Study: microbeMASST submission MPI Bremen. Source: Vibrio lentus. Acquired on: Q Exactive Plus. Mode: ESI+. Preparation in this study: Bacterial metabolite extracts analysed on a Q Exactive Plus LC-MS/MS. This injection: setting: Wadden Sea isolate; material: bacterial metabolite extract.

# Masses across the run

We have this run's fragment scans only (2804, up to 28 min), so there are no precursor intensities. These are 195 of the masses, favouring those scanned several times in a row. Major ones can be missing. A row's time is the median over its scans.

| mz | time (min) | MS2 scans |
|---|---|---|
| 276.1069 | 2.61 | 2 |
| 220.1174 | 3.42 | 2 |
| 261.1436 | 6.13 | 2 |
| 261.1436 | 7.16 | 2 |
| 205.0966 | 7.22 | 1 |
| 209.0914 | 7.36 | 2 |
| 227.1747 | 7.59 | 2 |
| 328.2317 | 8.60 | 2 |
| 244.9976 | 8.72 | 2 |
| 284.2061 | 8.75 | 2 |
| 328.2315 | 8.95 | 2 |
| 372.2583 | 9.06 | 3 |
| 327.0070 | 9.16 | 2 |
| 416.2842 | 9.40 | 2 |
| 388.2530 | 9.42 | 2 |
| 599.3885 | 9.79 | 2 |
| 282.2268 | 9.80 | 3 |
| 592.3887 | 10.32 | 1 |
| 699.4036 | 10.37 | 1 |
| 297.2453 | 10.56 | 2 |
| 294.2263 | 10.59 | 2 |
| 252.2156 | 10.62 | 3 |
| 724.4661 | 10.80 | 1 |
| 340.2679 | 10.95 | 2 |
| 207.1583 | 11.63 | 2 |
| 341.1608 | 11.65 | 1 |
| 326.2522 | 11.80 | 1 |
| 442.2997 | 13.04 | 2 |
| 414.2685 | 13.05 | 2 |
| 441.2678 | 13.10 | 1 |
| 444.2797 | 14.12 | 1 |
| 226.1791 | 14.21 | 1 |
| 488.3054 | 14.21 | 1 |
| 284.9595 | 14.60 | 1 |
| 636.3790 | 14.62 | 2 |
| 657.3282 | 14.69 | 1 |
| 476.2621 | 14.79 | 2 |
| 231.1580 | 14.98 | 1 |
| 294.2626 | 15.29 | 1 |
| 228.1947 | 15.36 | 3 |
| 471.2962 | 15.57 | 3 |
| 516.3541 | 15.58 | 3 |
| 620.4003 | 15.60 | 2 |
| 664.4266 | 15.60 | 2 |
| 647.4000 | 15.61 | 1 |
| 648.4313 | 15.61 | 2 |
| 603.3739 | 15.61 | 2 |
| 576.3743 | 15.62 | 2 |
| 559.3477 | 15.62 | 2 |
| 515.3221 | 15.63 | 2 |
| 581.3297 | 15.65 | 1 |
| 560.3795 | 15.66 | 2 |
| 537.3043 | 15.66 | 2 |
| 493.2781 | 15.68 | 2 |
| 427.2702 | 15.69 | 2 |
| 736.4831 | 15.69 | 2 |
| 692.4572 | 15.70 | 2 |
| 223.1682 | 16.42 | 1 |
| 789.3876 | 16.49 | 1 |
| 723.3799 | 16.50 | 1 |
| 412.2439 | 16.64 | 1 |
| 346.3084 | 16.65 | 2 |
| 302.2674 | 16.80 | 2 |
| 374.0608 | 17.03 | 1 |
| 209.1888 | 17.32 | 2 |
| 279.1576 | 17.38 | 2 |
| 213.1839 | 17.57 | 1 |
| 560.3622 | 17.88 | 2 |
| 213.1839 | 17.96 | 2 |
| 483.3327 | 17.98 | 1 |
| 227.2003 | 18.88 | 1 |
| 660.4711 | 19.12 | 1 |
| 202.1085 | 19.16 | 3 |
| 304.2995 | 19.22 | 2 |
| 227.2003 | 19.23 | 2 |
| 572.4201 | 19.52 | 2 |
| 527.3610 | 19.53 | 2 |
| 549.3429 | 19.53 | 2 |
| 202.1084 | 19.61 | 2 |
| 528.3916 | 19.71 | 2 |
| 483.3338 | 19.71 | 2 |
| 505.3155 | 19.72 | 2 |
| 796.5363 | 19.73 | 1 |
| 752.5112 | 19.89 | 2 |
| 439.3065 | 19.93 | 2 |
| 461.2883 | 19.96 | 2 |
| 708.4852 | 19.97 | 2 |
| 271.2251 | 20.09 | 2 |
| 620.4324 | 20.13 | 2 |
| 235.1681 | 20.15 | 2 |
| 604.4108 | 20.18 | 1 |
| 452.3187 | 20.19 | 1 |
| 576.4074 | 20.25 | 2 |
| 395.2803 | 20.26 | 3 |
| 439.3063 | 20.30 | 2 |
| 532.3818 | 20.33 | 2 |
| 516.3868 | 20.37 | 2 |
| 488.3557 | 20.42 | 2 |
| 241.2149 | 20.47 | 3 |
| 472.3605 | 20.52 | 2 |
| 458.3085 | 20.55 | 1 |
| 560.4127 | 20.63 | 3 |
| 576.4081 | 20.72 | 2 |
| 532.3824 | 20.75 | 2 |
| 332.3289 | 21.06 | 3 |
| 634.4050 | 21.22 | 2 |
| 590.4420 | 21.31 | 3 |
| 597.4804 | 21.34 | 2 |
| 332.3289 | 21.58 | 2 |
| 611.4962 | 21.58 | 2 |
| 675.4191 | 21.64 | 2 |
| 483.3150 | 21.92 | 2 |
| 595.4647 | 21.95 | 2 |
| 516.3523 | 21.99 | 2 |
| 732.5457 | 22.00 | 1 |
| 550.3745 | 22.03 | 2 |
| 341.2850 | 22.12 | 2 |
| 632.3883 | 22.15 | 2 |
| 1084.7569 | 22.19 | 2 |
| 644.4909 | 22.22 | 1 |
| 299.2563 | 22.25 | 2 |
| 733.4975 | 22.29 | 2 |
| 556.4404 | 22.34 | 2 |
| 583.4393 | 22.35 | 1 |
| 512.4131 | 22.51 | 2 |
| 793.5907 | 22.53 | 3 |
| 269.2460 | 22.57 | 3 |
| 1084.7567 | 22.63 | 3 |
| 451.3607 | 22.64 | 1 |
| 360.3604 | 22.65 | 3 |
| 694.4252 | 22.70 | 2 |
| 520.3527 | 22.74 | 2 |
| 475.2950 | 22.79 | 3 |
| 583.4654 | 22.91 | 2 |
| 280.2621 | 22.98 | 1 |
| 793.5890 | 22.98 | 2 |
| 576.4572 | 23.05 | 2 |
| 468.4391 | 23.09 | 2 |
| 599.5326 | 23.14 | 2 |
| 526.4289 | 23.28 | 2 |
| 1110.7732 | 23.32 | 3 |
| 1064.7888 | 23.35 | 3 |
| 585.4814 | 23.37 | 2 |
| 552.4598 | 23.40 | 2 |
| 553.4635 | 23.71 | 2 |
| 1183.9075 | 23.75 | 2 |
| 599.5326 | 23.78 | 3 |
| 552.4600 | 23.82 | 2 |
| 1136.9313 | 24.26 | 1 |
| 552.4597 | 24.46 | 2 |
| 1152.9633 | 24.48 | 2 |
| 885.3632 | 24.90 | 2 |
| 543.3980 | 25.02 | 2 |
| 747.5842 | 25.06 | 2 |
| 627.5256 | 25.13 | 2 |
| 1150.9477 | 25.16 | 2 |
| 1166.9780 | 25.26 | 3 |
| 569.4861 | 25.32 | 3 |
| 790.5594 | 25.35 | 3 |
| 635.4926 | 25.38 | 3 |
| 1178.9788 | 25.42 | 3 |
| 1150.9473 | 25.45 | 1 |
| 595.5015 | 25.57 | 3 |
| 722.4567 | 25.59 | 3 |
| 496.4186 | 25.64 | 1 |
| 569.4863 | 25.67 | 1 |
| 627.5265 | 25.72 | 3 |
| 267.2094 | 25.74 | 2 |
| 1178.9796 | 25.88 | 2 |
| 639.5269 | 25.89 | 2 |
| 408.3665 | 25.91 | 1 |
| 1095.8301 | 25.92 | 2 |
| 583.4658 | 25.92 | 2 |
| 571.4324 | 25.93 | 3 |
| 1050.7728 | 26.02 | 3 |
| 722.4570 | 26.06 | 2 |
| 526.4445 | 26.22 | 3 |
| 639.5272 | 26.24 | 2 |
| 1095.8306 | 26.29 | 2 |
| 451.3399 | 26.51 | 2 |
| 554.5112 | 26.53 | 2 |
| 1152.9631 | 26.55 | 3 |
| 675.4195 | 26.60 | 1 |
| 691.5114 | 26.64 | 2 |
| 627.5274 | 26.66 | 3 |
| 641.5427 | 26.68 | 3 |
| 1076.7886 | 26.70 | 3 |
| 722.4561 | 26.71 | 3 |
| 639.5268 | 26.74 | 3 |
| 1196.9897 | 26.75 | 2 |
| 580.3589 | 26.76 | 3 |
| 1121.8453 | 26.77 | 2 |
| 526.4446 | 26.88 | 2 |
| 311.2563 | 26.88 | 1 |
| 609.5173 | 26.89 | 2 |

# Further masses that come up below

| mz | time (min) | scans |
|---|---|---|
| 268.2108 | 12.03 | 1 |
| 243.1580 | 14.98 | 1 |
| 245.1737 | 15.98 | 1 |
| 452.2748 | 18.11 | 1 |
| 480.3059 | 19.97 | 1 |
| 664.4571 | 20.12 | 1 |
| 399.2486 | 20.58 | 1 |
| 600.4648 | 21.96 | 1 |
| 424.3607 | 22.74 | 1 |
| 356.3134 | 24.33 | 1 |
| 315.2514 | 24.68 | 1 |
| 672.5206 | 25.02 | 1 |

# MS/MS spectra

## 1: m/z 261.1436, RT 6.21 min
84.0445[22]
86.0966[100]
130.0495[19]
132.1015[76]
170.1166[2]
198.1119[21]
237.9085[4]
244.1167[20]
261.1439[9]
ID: [M+H]+ of C11H20N2O5; a weak lead is 2-[[(4S)-4-amino-4-carboxybutanoyl]amino]hexanoic acid, CCCCC(NC(=O)CCC(N)C(=O)O)C(=O)O or something close to it. Estimated probability 0.51. Class: Carboxylic acids and derivatives.
Peak formulas, by exact mass:
84.0445 C4H6NO+
86.0966 C5H12N+
130.0495 C5H8NO3+
132.1015 C6H14NO2+
198.1119 C10H16NO3+ loss of CH5NO2
244.1167 C11H18NO5+ loss of NH3
261.1439 C11H21N2O5+ (precursor)

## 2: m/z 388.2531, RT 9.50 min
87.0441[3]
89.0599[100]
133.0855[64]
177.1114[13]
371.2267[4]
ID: C16H34O9, seen as [M+NH4]+; assigned to Octaethylene glycol, OCCOCCOCCOCCOCCOCCOCCOCCO. Estimated probability 0.91.
Peak formulas, by exact mass:
89.0599 C4H9O2+ (piece *CCOCCO)
133.0855 C6H13O3+ (piece *CCOCCOCCO)
177.1114 C8H17O4+ (piece *CCOCCOCCOCCO)
Ranked candidates for C16H34O9 [M+NH4]+:
Octaethylene glycol, OCCOCCOCCOCCOCCOCCOCCOCCO 91%
other 9%

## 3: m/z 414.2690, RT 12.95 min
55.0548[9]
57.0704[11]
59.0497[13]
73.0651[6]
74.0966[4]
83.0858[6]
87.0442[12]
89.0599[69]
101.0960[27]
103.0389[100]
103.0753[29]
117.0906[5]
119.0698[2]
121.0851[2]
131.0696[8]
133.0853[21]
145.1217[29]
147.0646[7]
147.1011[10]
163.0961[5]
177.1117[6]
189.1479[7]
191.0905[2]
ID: [M+NH4]+ of C18H36O9; best candidate, uncertain: CCCCOCCOCCOCCOCCOCCOCCOCC(=O)O. Estimated probability 0.66.
Peak formulas, by exact mass:
55.0548 C4H7+
57.0704 C4H9+
59.0497 C3H7O+
73.0651 C4H9O+
83.0858 C6H11+
87.0442 C4H7O2+
89.0599 C4H9O2+
101.0960 C6H13O+
103.0389 C4H7O3+
103.0753 C5H11O2+
117.0906 C6H13O2+
131.0696 C6H11O3+
133.0853 C6H13O3+
145.1217 C8H17O2+
147.0646 C6H11O4+
147.1011 C7H15O3+
163.0961 C7H15O4+
177.1117 C8H17O4+
189.1479 C10H21O3+
Ranked candidates for C18H36O9 [M+NH4]+:
CCCCOCCOCCOCCOCCOCCOCCOCC(=O)O 66%
CC(C)(C)OC(=O)COCCOCCOCCOCCOCCOCCO 4%
other 30%

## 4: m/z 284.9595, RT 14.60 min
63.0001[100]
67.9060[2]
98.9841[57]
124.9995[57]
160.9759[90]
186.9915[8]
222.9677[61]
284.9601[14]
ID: Putatively Tris(2-chloroethyl) phosphate (C6H12Cl3O4P, [M+H]+): O=P(OCCCl)(OCCCl)OCCCl.
Peak formulas, by exact mass:
222.9677 C4H10Cl2O4P+ (piece *OP(=O)(OCCCl)OCCCl)
284.9601 C6H13Cl3O4P+ (precursor)

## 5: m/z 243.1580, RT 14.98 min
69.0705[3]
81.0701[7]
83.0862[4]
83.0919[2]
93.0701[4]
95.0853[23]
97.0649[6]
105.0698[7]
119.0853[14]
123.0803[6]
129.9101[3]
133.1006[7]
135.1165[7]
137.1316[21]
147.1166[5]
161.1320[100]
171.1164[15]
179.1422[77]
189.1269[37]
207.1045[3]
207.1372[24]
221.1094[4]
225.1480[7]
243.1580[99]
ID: A weak lead: FA 13:2;O2, C13H22O4, [M+H]+. Estimated probability 0.60.
Peak formulas, by exact mass:
81.0701 C6H9+
83.0862 C6H11+
95.0853 C7H11+
97.0649 C6H9O+
105.0698 C8H9+
119.0853 C9H11+
123.0803 C8H11O+
133.1006 C10H13+
135.1165 C10H15+
137.1316 C10H17+
147.1166 C11H15+
161.1320 C12H17+
171.1164 C13H15+
179.1422 C12H19O+ loss of CH2O2 + H2O
189.1269 C13H17O+ loss of 3 H2O
207.1372 C13H19O2+ loss of 2 H2O
225.1480 C13H21O3+ loss of H2O
243.1580 C13H23O4+ (precursor)

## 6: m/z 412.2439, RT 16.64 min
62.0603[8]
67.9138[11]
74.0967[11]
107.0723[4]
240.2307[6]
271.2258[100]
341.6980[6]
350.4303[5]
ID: [M+H]+ of LPE 13:0, C18H38NO7P (rule-based lipid annotation).
Peak formulas, by exact mass:
62.0603 C2H8NO+
74.0967 C4H12N+
271.2258 C16H31O3+

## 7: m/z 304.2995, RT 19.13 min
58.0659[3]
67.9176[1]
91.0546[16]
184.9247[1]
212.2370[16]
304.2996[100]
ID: [M]+ of C21H38N; probably Benzododecinium, CCCCCCCCCCCC[N+](C)(C)Cc1ccccc1 or a near isomer. Estimated probability 0.83. Class: Benzene and substituted derivatives.
Peak formulas, by exact mass:
58.0659 C3H8N+
91.0546 C7H7+
212.2370 C14H30N+ loss of C7H8
304.2996 C21H38N+ (precursor)

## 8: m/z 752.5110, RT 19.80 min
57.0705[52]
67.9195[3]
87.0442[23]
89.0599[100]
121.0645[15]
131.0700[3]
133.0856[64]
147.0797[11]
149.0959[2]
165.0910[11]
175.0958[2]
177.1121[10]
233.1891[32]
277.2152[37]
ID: Likely CC(C)(C)CC(C)(C)c1ccc(OCCOCCOCCOCCOCCOCCOCCOCCOCCOCCOCCOCCO)cc1 (C38H70O13, [M+NH4]+). Estimated probability 0.75.
Peak formulas, by exact mass:
57.0705 C4H9+ (piece *C(C)(C)C)
87.0442 C4H7O2+
89.0599 C4H9O2+ (piece *CCOCCO)
121.0645 C8H9O+
133.0856 C6H13O3+ (piece *CCOCCOCCO)
147.0797 C10H11O+
165.0910 C10H13O2+
177.1121 C8H17O4+ (piece *CCOCCOCCOCCO)
233.1891 C16H25O+ (piece *CCOc1ccc(C(C)(C)CC(C)(C)C)cc1)
277.2152 C18H29O2+ (piece *CCOCCOc1ccc(C(C)(C)CC(C)(C)C)cc1)
Ranked candidates for C38H70O13 [M+NH4]+:
CC(C)(C)CC(C)(C)c1ccc(OCCOCCOCCOCCOCCOCCOCCOCCOCCOCCOCCOCCO)cc1 75%
CCCCCCCCc1ccc(OCCOCCOCCOCCOCCOCCOCCOCCOCCOCCOCCOCCO)cc1 4%
other 21%

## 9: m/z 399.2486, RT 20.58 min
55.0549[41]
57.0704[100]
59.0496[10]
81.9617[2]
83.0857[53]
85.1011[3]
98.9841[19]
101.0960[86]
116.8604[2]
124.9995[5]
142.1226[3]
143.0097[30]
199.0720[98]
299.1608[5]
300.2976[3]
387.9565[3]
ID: [M+H]+ of Tri(butoxyethyl)phosphate (C18H39O7P); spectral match. CCCCOCCOP(=O)(OCCOCCCC)OCCOCCCC.
Peak formulas, by exact mass:
55.0549 C4H7+
57.0704 C4H9+
59.0496 C3H7O+
83.0857 C6H11+
98.9841 H4O4P+
101.0960 C6H13O+
124.9995 C2H6O4P+
143.0097 C2H8O5P+
199.0720 C6H16O5P+
299.1608 C12H28O6P+

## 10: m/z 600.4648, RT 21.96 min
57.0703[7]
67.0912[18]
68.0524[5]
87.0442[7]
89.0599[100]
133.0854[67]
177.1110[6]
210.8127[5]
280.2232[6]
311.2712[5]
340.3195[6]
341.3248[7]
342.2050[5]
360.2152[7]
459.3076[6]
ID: [M+NH4]+ of C30H62O10; a weak lead is Polidocanol, CCCCCCCCCCCCOCCOCCOCCOCCOCCOCCOCCOCCOCCO or something close to it. A better scan would help confirm this. Estimated probability 0.54.
Peak formulas, by exact mass:
57.0703 C4H9+
87.0442 C4H7O2+
89.0599 C4H9O2+
133.0854 C6H13O3+
177.1110 C8H17O4+

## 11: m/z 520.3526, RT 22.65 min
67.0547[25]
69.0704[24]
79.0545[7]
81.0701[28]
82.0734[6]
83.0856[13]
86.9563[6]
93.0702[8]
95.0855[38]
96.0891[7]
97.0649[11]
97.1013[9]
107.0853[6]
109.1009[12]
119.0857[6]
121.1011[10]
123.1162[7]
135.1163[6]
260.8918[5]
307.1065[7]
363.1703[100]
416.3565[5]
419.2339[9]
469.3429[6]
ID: [M+NH4]+ of C30H47O4P; best candidate, uncertain: bis(2,4-ditert-butylphenyl) ethyl phosphate, CCOP(=O)(Oc1ccc(C(C)(C)C)cc1C(C)(C)C)Oc1ccc(C(C)(C)C)cc1C(C)(C)C. A better scan would help confirm this. Estimated probability 0.57.
Peak formulas, by exact mass:
67.0547 C5H7+
69.0704 C5H9+
79.0545 C6H7+
81.0701 C6H9+
83.0856 C6H11+
93.0702 C7H9+
95.0855 C7H11+
97.0649 C6H9O+
97.1013 C7H13+
107.0853 C8H11+
109.1009 C8H13+
119.0857 C9H11+
121.1011 C9H13+
123.1162 C9H15+
135.1163 C10H15+
363.1703 C20H28O4P+
419.2339 C24H36O4P+
Ranked candidates for C30H47O4P [M+NH4]+:
bis(2,4-ditert-butylphenyl) ethyl phosphate, CCOP(=O)(Oc1ccc(C(C)(C)C)cc1C(C)(C)C)Oc1ccc(C(C)(C)C)cc1C(C)(C)C 57%
other 43%

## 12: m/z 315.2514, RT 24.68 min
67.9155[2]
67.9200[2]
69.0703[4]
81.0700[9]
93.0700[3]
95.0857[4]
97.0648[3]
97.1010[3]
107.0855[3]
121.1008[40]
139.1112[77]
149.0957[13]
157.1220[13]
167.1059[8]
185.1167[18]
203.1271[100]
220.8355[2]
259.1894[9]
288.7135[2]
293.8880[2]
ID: Level 2: Dibutyl sebacate | C18H34O4 | [M+H]+ | CCCCOC(=O)CCCCCCCCC(=O)OCCCC.
Peak formulas, by exact mass:
69.0703 C5H9+
81.0700 C6H9+
93.0700 C7H9+
97.0648 C6H9O+
97.1010 C7H13+
107.0855 C8H11+
121.1008 C9H13+
139.1112 C9H15O+
149.0957 C10H13O+
157.1220 C9H17O2+ (piece *CCCCC(=O)OCCCC)
167.1059 C10H15O2+
185.1167 C10H17O3+
203.1271 C10H19O4+
259.1894 C14H27O4+ (piece *OC(=O)CCCCCCCCC(=O)OCCCC)

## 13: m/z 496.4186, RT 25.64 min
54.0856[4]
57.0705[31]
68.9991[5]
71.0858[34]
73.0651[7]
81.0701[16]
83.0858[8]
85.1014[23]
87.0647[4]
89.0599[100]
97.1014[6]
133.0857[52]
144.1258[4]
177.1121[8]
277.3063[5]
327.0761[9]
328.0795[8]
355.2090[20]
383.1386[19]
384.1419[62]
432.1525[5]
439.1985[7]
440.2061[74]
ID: [M+NH4]+ of C26H54O7; a weak lead is 3,6,9,12,15,18-Hexaoxadotriacontan-1-ol, CCCCCCCCCCCCCCOCCOCCOCCOCCOCCOCCO or something close to it. Estimated probability 0.51.
Peak formulas, by exact mass:
57.0705 C4H9+
71.0858 C5H11+
73.0651 C4H9O+
81.0701 C6H9+
83.0858 C6H11+
85.1014 C6H13+
97.1014 C7H13+
Ranked candidates for C26H54O7 [M+NH4]+:
3,6,9,12,15,18-Hexaoxadotriacontan-1-ol, CCCCCCCCCCCCCCOCCOCCOCCOCCOCCOCCO 32%
other 68%

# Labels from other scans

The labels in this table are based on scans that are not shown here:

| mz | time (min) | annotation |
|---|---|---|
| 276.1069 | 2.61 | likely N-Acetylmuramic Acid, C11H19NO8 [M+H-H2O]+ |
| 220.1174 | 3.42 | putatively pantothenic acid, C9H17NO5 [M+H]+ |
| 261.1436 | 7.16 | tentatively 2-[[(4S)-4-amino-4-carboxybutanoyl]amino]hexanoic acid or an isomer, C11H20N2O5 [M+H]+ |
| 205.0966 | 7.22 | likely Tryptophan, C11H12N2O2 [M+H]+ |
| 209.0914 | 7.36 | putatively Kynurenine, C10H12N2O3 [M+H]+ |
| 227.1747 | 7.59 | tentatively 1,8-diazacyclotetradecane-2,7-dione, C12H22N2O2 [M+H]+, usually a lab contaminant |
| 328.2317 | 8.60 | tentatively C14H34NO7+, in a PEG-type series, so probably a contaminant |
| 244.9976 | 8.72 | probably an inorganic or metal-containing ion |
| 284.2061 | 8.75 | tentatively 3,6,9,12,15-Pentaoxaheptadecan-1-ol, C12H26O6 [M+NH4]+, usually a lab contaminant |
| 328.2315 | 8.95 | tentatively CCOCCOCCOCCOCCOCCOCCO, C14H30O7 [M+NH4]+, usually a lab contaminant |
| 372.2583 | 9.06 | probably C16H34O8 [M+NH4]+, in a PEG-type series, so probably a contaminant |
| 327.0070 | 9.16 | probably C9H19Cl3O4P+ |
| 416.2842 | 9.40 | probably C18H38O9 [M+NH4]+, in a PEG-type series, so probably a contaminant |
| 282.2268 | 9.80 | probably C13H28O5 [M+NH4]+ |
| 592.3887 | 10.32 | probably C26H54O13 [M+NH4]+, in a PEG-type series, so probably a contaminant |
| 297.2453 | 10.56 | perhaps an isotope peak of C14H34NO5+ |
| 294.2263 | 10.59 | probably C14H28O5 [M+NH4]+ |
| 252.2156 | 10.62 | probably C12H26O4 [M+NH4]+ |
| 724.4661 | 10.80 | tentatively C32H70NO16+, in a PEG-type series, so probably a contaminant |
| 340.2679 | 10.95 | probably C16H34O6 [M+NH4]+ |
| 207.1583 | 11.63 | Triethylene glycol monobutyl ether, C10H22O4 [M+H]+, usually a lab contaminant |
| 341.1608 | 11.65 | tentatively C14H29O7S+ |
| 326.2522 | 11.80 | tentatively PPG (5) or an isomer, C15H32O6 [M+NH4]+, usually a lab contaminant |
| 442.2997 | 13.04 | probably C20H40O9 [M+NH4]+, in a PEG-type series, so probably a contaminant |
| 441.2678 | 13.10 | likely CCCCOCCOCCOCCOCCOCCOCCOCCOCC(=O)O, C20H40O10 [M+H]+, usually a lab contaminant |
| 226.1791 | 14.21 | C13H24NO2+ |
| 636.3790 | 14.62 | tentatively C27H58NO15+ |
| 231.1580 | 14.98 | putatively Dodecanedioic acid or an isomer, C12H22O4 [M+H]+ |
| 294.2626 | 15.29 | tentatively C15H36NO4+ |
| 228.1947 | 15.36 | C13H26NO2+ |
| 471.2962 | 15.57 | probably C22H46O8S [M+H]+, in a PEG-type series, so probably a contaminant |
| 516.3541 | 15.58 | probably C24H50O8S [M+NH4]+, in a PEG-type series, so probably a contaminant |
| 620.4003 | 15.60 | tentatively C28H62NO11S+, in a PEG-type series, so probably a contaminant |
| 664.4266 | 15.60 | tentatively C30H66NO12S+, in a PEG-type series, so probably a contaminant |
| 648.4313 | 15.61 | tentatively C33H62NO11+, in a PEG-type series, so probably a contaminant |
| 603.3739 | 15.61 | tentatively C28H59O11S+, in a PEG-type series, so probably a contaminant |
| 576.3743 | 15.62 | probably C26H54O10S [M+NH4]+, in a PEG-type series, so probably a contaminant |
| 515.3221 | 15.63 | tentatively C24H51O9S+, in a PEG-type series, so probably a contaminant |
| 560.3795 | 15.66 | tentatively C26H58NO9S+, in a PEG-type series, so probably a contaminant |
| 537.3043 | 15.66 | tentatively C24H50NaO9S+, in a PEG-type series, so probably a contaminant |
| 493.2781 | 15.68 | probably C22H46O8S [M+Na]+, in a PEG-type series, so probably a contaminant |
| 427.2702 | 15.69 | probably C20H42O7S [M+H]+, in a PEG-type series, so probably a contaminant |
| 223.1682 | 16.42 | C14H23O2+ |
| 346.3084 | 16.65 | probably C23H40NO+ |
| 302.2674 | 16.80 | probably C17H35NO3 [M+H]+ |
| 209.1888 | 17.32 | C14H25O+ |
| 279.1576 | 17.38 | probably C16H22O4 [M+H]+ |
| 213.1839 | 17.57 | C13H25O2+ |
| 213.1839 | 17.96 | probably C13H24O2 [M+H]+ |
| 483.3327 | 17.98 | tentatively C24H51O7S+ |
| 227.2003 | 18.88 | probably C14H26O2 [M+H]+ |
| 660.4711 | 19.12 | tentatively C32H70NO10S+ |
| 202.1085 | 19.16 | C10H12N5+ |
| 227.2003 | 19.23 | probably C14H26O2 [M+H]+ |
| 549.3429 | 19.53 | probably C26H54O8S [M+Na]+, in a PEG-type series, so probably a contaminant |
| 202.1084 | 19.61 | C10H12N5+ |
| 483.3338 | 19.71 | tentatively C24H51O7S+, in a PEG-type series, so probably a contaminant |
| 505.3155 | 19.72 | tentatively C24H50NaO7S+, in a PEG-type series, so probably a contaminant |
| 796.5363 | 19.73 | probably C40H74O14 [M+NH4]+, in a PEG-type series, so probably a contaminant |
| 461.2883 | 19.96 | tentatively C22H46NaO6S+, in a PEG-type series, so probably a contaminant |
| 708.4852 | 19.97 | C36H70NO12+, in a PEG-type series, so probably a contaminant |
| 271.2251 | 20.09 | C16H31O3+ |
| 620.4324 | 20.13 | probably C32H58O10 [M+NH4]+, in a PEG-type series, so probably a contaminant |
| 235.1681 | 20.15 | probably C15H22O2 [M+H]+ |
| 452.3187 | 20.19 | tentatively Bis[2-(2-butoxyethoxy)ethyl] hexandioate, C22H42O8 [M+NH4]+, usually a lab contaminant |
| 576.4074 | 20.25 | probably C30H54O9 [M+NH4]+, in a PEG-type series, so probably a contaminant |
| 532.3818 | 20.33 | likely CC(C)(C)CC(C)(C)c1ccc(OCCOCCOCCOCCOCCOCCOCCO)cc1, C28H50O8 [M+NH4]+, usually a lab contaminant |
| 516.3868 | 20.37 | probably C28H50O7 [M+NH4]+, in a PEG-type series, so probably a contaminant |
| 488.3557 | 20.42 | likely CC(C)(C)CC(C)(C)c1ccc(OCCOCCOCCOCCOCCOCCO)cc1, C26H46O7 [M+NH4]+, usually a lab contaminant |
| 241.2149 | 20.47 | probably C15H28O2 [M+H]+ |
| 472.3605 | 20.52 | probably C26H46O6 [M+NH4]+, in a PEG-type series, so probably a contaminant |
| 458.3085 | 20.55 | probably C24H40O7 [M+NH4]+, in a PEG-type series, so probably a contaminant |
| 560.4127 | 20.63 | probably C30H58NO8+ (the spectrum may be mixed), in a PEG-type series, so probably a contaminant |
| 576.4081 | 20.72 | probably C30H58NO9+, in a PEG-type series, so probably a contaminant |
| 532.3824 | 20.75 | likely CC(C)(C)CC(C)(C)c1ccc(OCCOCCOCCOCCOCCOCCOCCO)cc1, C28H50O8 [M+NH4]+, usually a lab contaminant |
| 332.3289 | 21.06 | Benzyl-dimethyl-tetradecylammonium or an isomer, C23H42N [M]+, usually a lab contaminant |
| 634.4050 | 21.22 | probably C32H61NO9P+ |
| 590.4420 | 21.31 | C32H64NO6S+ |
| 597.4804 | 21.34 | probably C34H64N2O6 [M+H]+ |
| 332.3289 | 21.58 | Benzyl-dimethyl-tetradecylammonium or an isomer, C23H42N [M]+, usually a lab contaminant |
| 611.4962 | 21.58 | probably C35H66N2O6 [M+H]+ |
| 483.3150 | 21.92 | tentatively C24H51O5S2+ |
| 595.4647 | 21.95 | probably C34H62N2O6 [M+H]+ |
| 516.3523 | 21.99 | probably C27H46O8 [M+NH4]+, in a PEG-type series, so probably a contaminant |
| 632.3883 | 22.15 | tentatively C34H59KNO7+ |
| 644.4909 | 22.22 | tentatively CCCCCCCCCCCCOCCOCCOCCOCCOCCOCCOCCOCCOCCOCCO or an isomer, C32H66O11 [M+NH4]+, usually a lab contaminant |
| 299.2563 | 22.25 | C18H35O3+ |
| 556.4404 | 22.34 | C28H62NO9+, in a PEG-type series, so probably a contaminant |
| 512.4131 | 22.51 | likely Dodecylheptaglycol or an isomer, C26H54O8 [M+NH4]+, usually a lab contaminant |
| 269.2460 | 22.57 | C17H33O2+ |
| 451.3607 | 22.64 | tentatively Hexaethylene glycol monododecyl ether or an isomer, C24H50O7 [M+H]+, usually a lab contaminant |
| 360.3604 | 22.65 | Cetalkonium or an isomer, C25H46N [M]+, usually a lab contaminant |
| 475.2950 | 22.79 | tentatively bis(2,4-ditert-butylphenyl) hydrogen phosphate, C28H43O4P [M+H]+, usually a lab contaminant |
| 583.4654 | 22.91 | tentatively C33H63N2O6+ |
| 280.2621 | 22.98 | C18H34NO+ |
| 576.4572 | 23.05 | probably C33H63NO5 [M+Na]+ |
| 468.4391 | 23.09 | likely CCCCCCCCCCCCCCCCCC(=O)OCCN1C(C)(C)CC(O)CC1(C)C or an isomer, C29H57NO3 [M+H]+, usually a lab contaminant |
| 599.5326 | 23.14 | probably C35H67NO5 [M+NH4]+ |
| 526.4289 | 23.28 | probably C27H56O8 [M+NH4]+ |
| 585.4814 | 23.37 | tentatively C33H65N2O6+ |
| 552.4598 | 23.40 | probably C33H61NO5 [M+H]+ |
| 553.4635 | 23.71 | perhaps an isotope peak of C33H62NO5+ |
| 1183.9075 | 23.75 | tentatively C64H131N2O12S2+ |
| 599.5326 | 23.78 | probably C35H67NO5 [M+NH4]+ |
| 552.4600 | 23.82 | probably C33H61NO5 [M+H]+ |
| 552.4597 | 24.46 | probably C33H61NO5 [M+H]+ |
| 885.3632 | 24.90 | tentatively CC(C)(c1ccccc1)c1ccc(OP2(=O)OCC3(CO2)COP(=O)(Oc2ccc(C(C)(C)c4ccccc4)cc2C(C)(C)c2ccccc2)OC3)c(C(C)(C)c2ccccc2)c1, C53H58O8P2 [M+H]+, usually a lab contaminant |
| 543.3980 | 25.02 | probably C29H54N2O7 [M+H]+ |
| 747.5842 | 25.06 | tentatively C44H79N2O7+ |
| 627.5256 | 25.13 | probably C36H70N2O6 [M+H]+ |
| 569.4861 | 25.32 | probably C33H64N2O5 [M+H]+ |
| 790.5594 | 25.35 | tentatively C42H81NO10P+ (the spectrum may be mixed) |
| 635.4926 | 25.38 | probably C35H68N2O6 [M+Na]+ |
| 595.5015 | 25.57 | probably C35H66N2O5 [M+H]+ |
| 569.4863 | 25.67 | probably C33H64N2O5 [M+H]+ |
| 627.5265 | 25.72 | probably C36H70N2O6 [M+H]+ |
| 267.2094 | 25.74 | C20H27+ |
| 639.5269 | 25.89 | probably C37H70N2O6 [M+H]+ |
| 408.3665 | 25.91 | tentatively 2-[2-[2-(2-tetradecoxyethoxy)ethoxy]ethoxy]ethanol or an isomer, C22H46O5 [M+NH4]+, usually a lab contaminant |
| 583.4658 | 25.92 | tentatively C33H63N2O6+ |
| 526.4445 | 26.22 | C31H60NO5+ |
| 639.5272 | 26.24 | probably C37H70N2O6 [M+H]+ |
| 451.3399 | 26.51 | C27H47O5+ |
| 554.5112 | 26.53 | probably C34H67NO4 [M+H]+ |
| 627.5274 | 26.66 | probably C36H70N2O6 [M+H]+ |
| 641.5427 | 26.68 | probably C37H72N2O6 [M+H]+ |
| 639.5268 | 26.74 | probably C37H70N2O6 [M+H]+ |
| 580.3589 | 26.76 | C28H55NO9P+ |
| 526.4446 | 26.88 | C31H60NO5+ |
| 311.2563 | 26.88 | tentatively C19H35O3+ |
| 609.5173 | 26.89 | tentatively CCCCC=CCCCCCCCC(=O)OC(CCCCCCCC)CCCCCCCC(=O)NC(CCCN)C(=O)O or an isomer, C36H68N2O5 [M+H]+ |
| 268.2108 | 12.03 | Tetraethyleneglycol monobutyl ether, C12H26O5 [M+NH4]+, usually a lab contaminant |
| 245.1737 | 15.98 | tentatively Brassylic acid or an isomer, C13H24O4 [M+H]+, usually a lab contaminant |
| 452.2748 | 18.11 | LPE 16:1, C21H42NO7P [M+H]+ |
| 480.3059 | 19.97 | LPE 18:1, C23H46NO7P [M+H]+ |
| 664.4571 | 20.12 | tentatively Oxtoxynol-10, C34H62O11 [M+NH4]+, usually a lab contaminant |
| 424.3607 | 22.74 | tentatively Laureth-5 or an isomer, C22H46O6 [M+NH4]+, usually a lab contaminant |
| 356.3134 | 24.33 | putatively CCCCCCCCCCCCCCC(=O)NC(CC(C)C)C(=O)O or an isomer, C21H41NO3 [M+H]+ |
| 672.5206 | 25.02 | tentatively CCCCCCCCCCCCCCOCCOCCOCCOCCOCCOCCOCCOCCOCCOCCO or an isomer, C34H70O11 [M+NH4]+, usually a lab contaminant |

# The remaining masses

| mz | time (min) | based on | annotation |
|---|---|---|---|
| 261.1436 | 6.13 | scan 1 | tentatively 2-[[(4S)-4-amino-4-carboxybutanoyl]amino]hexanoic acid or an isomer, C11H20N2O5 [M+H]+ |
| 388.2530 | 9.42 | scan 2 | Octaethylene glycol, C16H34O9 [M+NH4]+, usually a lab contaminant |
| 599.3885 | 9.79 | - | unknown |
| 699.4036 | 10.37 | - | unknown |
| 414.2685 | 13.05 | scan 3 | tentatively CCCCOCCOCCOCCOCCOCCOCCOCC(=O)O, C18H36O9 [M+NH4]+, usually a lab contaminant |
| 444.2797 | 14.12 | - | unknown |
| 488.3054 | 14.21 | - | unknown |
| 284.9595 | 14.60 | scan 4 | putatively Tris(2-chloroethyl) phosphate, C6H12Cl3O4P [M+H]+, usually a lab contaminant |
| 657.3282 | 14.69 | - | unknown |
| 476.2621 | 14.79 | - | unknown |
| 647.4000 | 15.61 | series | probably a PEG-type polymer or detergent, in a series 44.026 Da apart in neutral mass |
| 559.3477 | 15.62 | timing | probably [M+H]+ of the molecule that gives 576.3743 (C26H54O10S), in a PEG-type series, so probably a contaminant |
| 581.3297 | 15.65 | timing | probably [M+Na]+ of the molecule that gives 576.3743 (C26H54O10S), in a PEG-type series, so probably a contaminant |
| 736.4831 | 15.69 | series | probably a PEG-type polymer or detergent, in a series 44.026 Da apart in neutral mass |
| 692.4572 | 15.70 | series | probably a PEG-type polymer or detergent, in a series 44.026 Da apart in neutral mass |
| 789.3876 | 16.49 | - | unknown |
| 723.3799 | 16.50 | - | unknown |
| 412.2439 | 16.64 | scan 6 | LPE 13:0, C18H38NO7P [M+H]+ |
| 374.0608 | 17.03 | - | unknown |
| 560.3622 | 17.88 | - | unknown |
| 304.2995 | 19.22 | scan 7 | likely Benzododecinium or an isomer, C21H38N [M]+, usually a lab contaminant |
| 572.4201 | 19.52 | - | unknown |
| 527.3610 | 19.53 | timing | probably [M+H]+ of the molecule that gives 549.3429 (C26H54O8S), in a PEG-type series, so probably a contaminant |
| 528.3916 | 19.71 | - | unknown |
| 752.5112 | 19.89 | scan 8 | likely CC(C)(C)CC(C)(C)c1ccc(OCCOCCOCCOCCOCCOCCOCCOCCOCCOCCOCCOCCO)cc1, C38H70O13 [M+NH4]+, usually a lab contaminant |
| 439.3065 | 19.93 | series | probably a PEG-type polymer or detergent, in a series 44.026 Da apart in neutral mass |
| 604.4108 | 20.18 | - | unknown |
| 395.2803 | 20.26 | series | probably a PEG-type polymer or detergent, in a series 44.026 Da apart in neutral mass |
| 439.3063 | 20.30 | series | probably a PEG-type polymer or detergent, in a series 44.026 Da apart in neutral mass |
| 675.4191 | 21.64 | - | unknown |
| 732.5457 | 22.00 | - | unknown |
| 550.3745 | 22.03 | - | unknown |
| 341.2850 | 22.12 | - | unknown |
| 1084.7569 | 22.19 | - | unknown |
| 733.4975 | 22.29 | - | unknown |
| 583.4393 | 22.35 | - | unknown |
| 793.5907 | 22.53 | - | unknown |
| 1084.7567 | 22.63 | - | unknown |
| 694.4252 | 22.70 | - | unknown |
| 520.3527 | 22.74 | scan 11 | tentatively bis(2,4-ditert-butylphenyl) ethyl phosphate, C30H47O4P [M+NH4]+, usually a lab contaminant |
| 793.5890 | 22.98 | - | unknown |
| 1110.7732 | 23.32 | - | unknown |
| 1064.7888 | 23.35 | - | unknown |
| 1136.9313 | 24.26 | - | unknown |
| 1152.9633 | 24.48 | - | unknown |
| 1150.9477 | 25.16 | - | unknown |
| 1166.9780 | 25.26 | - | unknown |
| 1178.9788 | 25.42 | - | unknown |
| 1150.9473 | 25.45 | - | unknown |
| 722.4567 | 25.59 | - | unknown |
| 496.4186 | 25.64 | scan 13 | tentatively 3,6,9,12,15,18-Hexaoxadotriacontan-1-ol or an isomer, C26H54O7 [M+NH4]+, usually a lab contaminant |
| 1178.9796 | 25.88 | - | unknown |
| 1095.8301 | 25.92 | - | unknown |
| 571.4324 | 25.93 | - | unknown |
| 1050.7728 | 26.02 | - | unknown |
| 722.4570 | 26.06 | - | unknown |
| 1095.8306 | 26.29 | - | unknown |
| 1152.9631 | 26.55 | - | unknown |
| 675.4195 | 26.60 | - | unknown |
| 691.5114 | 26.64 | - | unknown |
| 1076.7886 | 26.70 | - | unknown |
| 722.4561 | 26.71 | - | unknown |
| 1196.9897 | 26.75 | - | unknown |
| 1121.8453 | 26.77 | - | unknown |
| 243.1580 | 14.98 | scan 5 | tentatively FA 13:2;O2, C13H22O4 [M+H]+ |
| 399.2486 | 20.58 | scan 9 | putatively Tri(butoxyethyl)phosphate, C18H39O7P [M+H]+, usually a lab contaminant |
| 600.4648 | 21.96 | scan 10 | tentatively Polidocanol or an isomer, C30H62O10 [M+NH4]+, usually a lab contaminant |
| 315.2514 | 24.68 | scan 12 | putatively Dibutyl sebacate, C18H34O4 [M+H]+, usually a lab contaminant |

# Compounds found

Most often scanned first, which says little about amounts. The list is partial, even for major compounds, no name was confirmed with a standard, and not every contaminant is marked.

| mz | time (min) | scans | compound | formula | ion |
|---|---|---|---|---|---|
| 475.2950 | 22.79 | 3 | tentatively bis(2,4-ditert-butylphenyl) hydrogen phosphate, usually a lab contaminant | C28H43O4P | [M+H]+ |
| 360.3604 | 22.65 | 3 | Cetalkonium or an isomer, usually a lab contaminant | C25H46N | [M]+ |
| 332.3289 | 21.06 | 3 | Benzyl-dimethyl-tetradecylammonium or an isomer, usually a lab contaminant | C23H42N | [M]+ |
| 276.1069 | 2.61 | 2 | likely N-Acetylmuramic Acid | C11H19NO8 | [M+H-H2O]+ |
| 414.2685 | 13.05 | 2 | tentatively CCCCOCCOCCOCCOCCOCCOCCOCC(=O)O, usually a lab contaminant | C18H36O9 | [M+NH4]+ |
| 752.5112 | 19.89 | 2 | likely CC(C)(C)CC(C)(C)c1ccc(OCCOCCOCCOCCOCCOCCOCCOCCOCCOCCOCCOCCO)cc1, usually a lab contaminant | C38H70O13 | [M+NH4]+ |
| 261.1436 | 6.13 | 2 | tentatively 2-[[(4S)-4-amino-4-carboxybutanoyl]amino]hexanoic acid or an isomer | C11H20N2O5 | [M+H]+ |
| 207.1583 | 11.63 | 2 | Triethylene glycol monobutyl ether, usually a lab contaminant | C10H22O4 | [M+H]+ |
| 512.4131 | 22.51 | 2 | likely Dodecylheptaglycol or an isomer, usually a lab contaminant | C26H54O8 | [M+NH4]+ |
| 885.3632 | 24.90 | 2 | tentatively CC(C)(c1ccccc1)c1ccc(OP2(=O)OCC3(CO2)COP(=O)(Oc2ccc(C(C)(C)c4ccccc4)cc2C(C)(C)c2ccccc2)OC3)c(C(C)(C)c2ccccc2)c1, usually a lab contaminant | C53H58O8P2 | [M+H]+ |
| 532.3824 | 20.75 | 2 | likely CC(C)(C)CC(C)(C)c1ccc(OCCOCCOCCOCCOCCOCCOCCO)cc1, usually a lab contaminant | C28H50O8 | [M+NH4]+ |
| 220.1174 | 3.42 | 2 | putatively pantothenic acid | C9H17NO5 | [M+H]+ |
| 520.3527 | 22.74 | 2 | tentatively bis(2,4-ditert-butylphenyl) ethyl phosphate, usually a lab contaminant | C30H47O4P | [M+NH4]+ |
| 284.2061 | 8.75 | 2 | tentatively 3,6,9,12,15-Pentaoxaheptadecan-1-ol, usually a lab contaminant | C12H26O6 | [M+NH4]+ |
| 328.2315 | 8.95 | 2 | tentatively CCOCCOCCOCCOCCOCCOCCO, usually a lab contaminant | C14H30O7 | [M+NH4]+ |
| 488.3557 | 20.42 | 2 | likely CC(C)(C)CC(C)(C)c1ccc(OCCOCCOCCOCCOCCOCCO)cc1, usually a lab contaminant | C26H46O7 | [M+NH4]+ |
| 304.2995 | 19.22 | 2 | likely Benzododecinium or an isomer, usually a lab contaminant | C21H38N | [M]+ |
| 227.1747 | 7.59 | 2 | tentatively 1,8-diazacyclotetradecane-2,7-dione, usually a lab contaminant | C12H22N2O2 | [M+H]+ |
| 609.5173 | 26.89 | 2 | tentatively CCCCC=CCCCCCCCC(=O)OC(CCCCCCCC)CCCCCCCC(=O)NC(CCCN)C(=O)O or an isomer | C36H68N2O5 | [M+H]+ |
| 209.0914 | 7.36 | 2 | putatively Kynurenine | C10H12N2O3 | [M+H]+ |
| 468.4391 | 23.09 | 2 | likely CCCCCCCCCCCCCCCCCC(=O)OCCN1C(C)(C)CC(O)CC1(C)C or an isomer, usually a lab contaminant | C29H57NO3 | [M+H]+ |
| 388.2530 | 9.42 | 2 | Octaethylene glycol, usually a lab contaminant | C16H34O9 | [M+NH4]+ |
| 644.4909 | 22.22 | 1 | tentatively CCCCCCCCCCCCOCCOCCOCCOCCOCCOCCOCCOCCOCCOCCO or an isomer, usually a lab contaminant | C32H66O11 | [M+NH4]+ |
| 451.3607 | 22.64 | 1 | tentatively Hexaethylene glycol monododecyl ether or an isomer, usually a lab contaminant | C24H50O7 | [M+H]+ |
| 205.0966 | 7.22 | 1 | likely Tryptophan | C11H12N2O2 | [M+H]+ |
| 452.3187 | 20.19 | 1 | tentatively Bis[2-(2-butoxyethoxy)ethyl] hexandioate, usually a lab contaminant | C22H42O8 | [M+NH4]+ |
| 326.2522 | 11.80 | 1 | tentatively PPG (5) or an isomer, usually a lab contaminant | C15H32O6 | [M+NH4]+ |
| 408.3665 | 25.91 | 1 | tentatively 2-[2-[2-(2-tetradecoxyethoxy)ethoxy]ethoxy]ethanol or an isomer, usually a lab contaminant | C22H46O5 | [M+NH4]+ |
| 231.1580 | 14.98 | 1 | putatively Dodecanedioic acid or an isomer | C12H22O4 | [M+H]+ |
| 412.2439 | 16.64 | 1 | LPE 13:0 | C18H38NO7P | [M+H]+ |
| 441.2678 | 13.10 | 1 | likely CCCCOCCOCCOCCOCCOCCOCCOCCOCC(=O)O, usually a lab contaminant | C20H40O10 | [M+H]+ |
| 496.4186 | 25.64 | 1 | tentatively 3,6,9,12,15,18-Hexaoxadotriacontan-1-ol or an isomer, usually a lab contaminant | C26H54O7 | [M+NH4]+ |
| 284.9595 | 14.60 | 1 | putatively Tris(2-chloroethyl) phosphate, usually a lab contaminant | C6H12Cl3O4P | [M+H]+ |
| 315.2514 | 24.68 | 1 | putatively Dibutyl sebacate, usually a lab contaminant | C18H34O4 | [M+H]+ |
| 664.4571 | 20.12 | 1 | tentatively Oxtoxynol-10, usually a lab contaminant | C34H62O11 | [M+NH4]+ |
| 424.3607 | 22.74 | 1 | tentatively Laureth-5 or an isomer, usually a lab contaminant | C22H46O6 | [M+NH4]+ |
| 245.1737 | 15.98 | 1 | tentatively Brassylic acid or an isomer, usually a lab contaminant | C13H24O4 | [M+H]+ |
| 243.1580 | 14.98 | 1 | tentatively FA 13:2;O2 | C13H22O4 | [M+H]+ |
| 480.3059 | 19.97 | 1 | LPE 18:1 | C23H46NO7P | [M+H]+ |
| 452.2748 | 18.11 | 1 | LPE 16:1 | C21H42NO7P | [M+H]+ |
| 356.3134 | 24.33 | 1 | putatively CCCCCCCCCCCCCCC(=O)NC(CC(C)C)C(=O)O or an isomer | C21H41NO3 | [M+H]+ |
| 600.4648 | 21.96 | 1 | tentatively Polidocanol or an isomer, usually a lab contaminant | C30H62O10 | [M+NH4]+ |
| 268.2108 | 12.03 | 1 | Tetraethyleneglycol monobutyl ether, usually a lab contaminant | C12H26O5 | [M+NH4]+ |
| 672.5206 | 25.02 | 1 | tentatively CCCCCCCCCCCCCCOCCOCCOCCOCCOCCOCCOCCOCCOCCOCCO or an isomer, usually a lab contaminant | C34H70O11 | [M+NH4]+ |
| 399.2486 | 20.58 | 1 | putatively Tri(butoxyethyl)phosphate, usually a lab contaminant | C18H39O7P | [M+H]+ |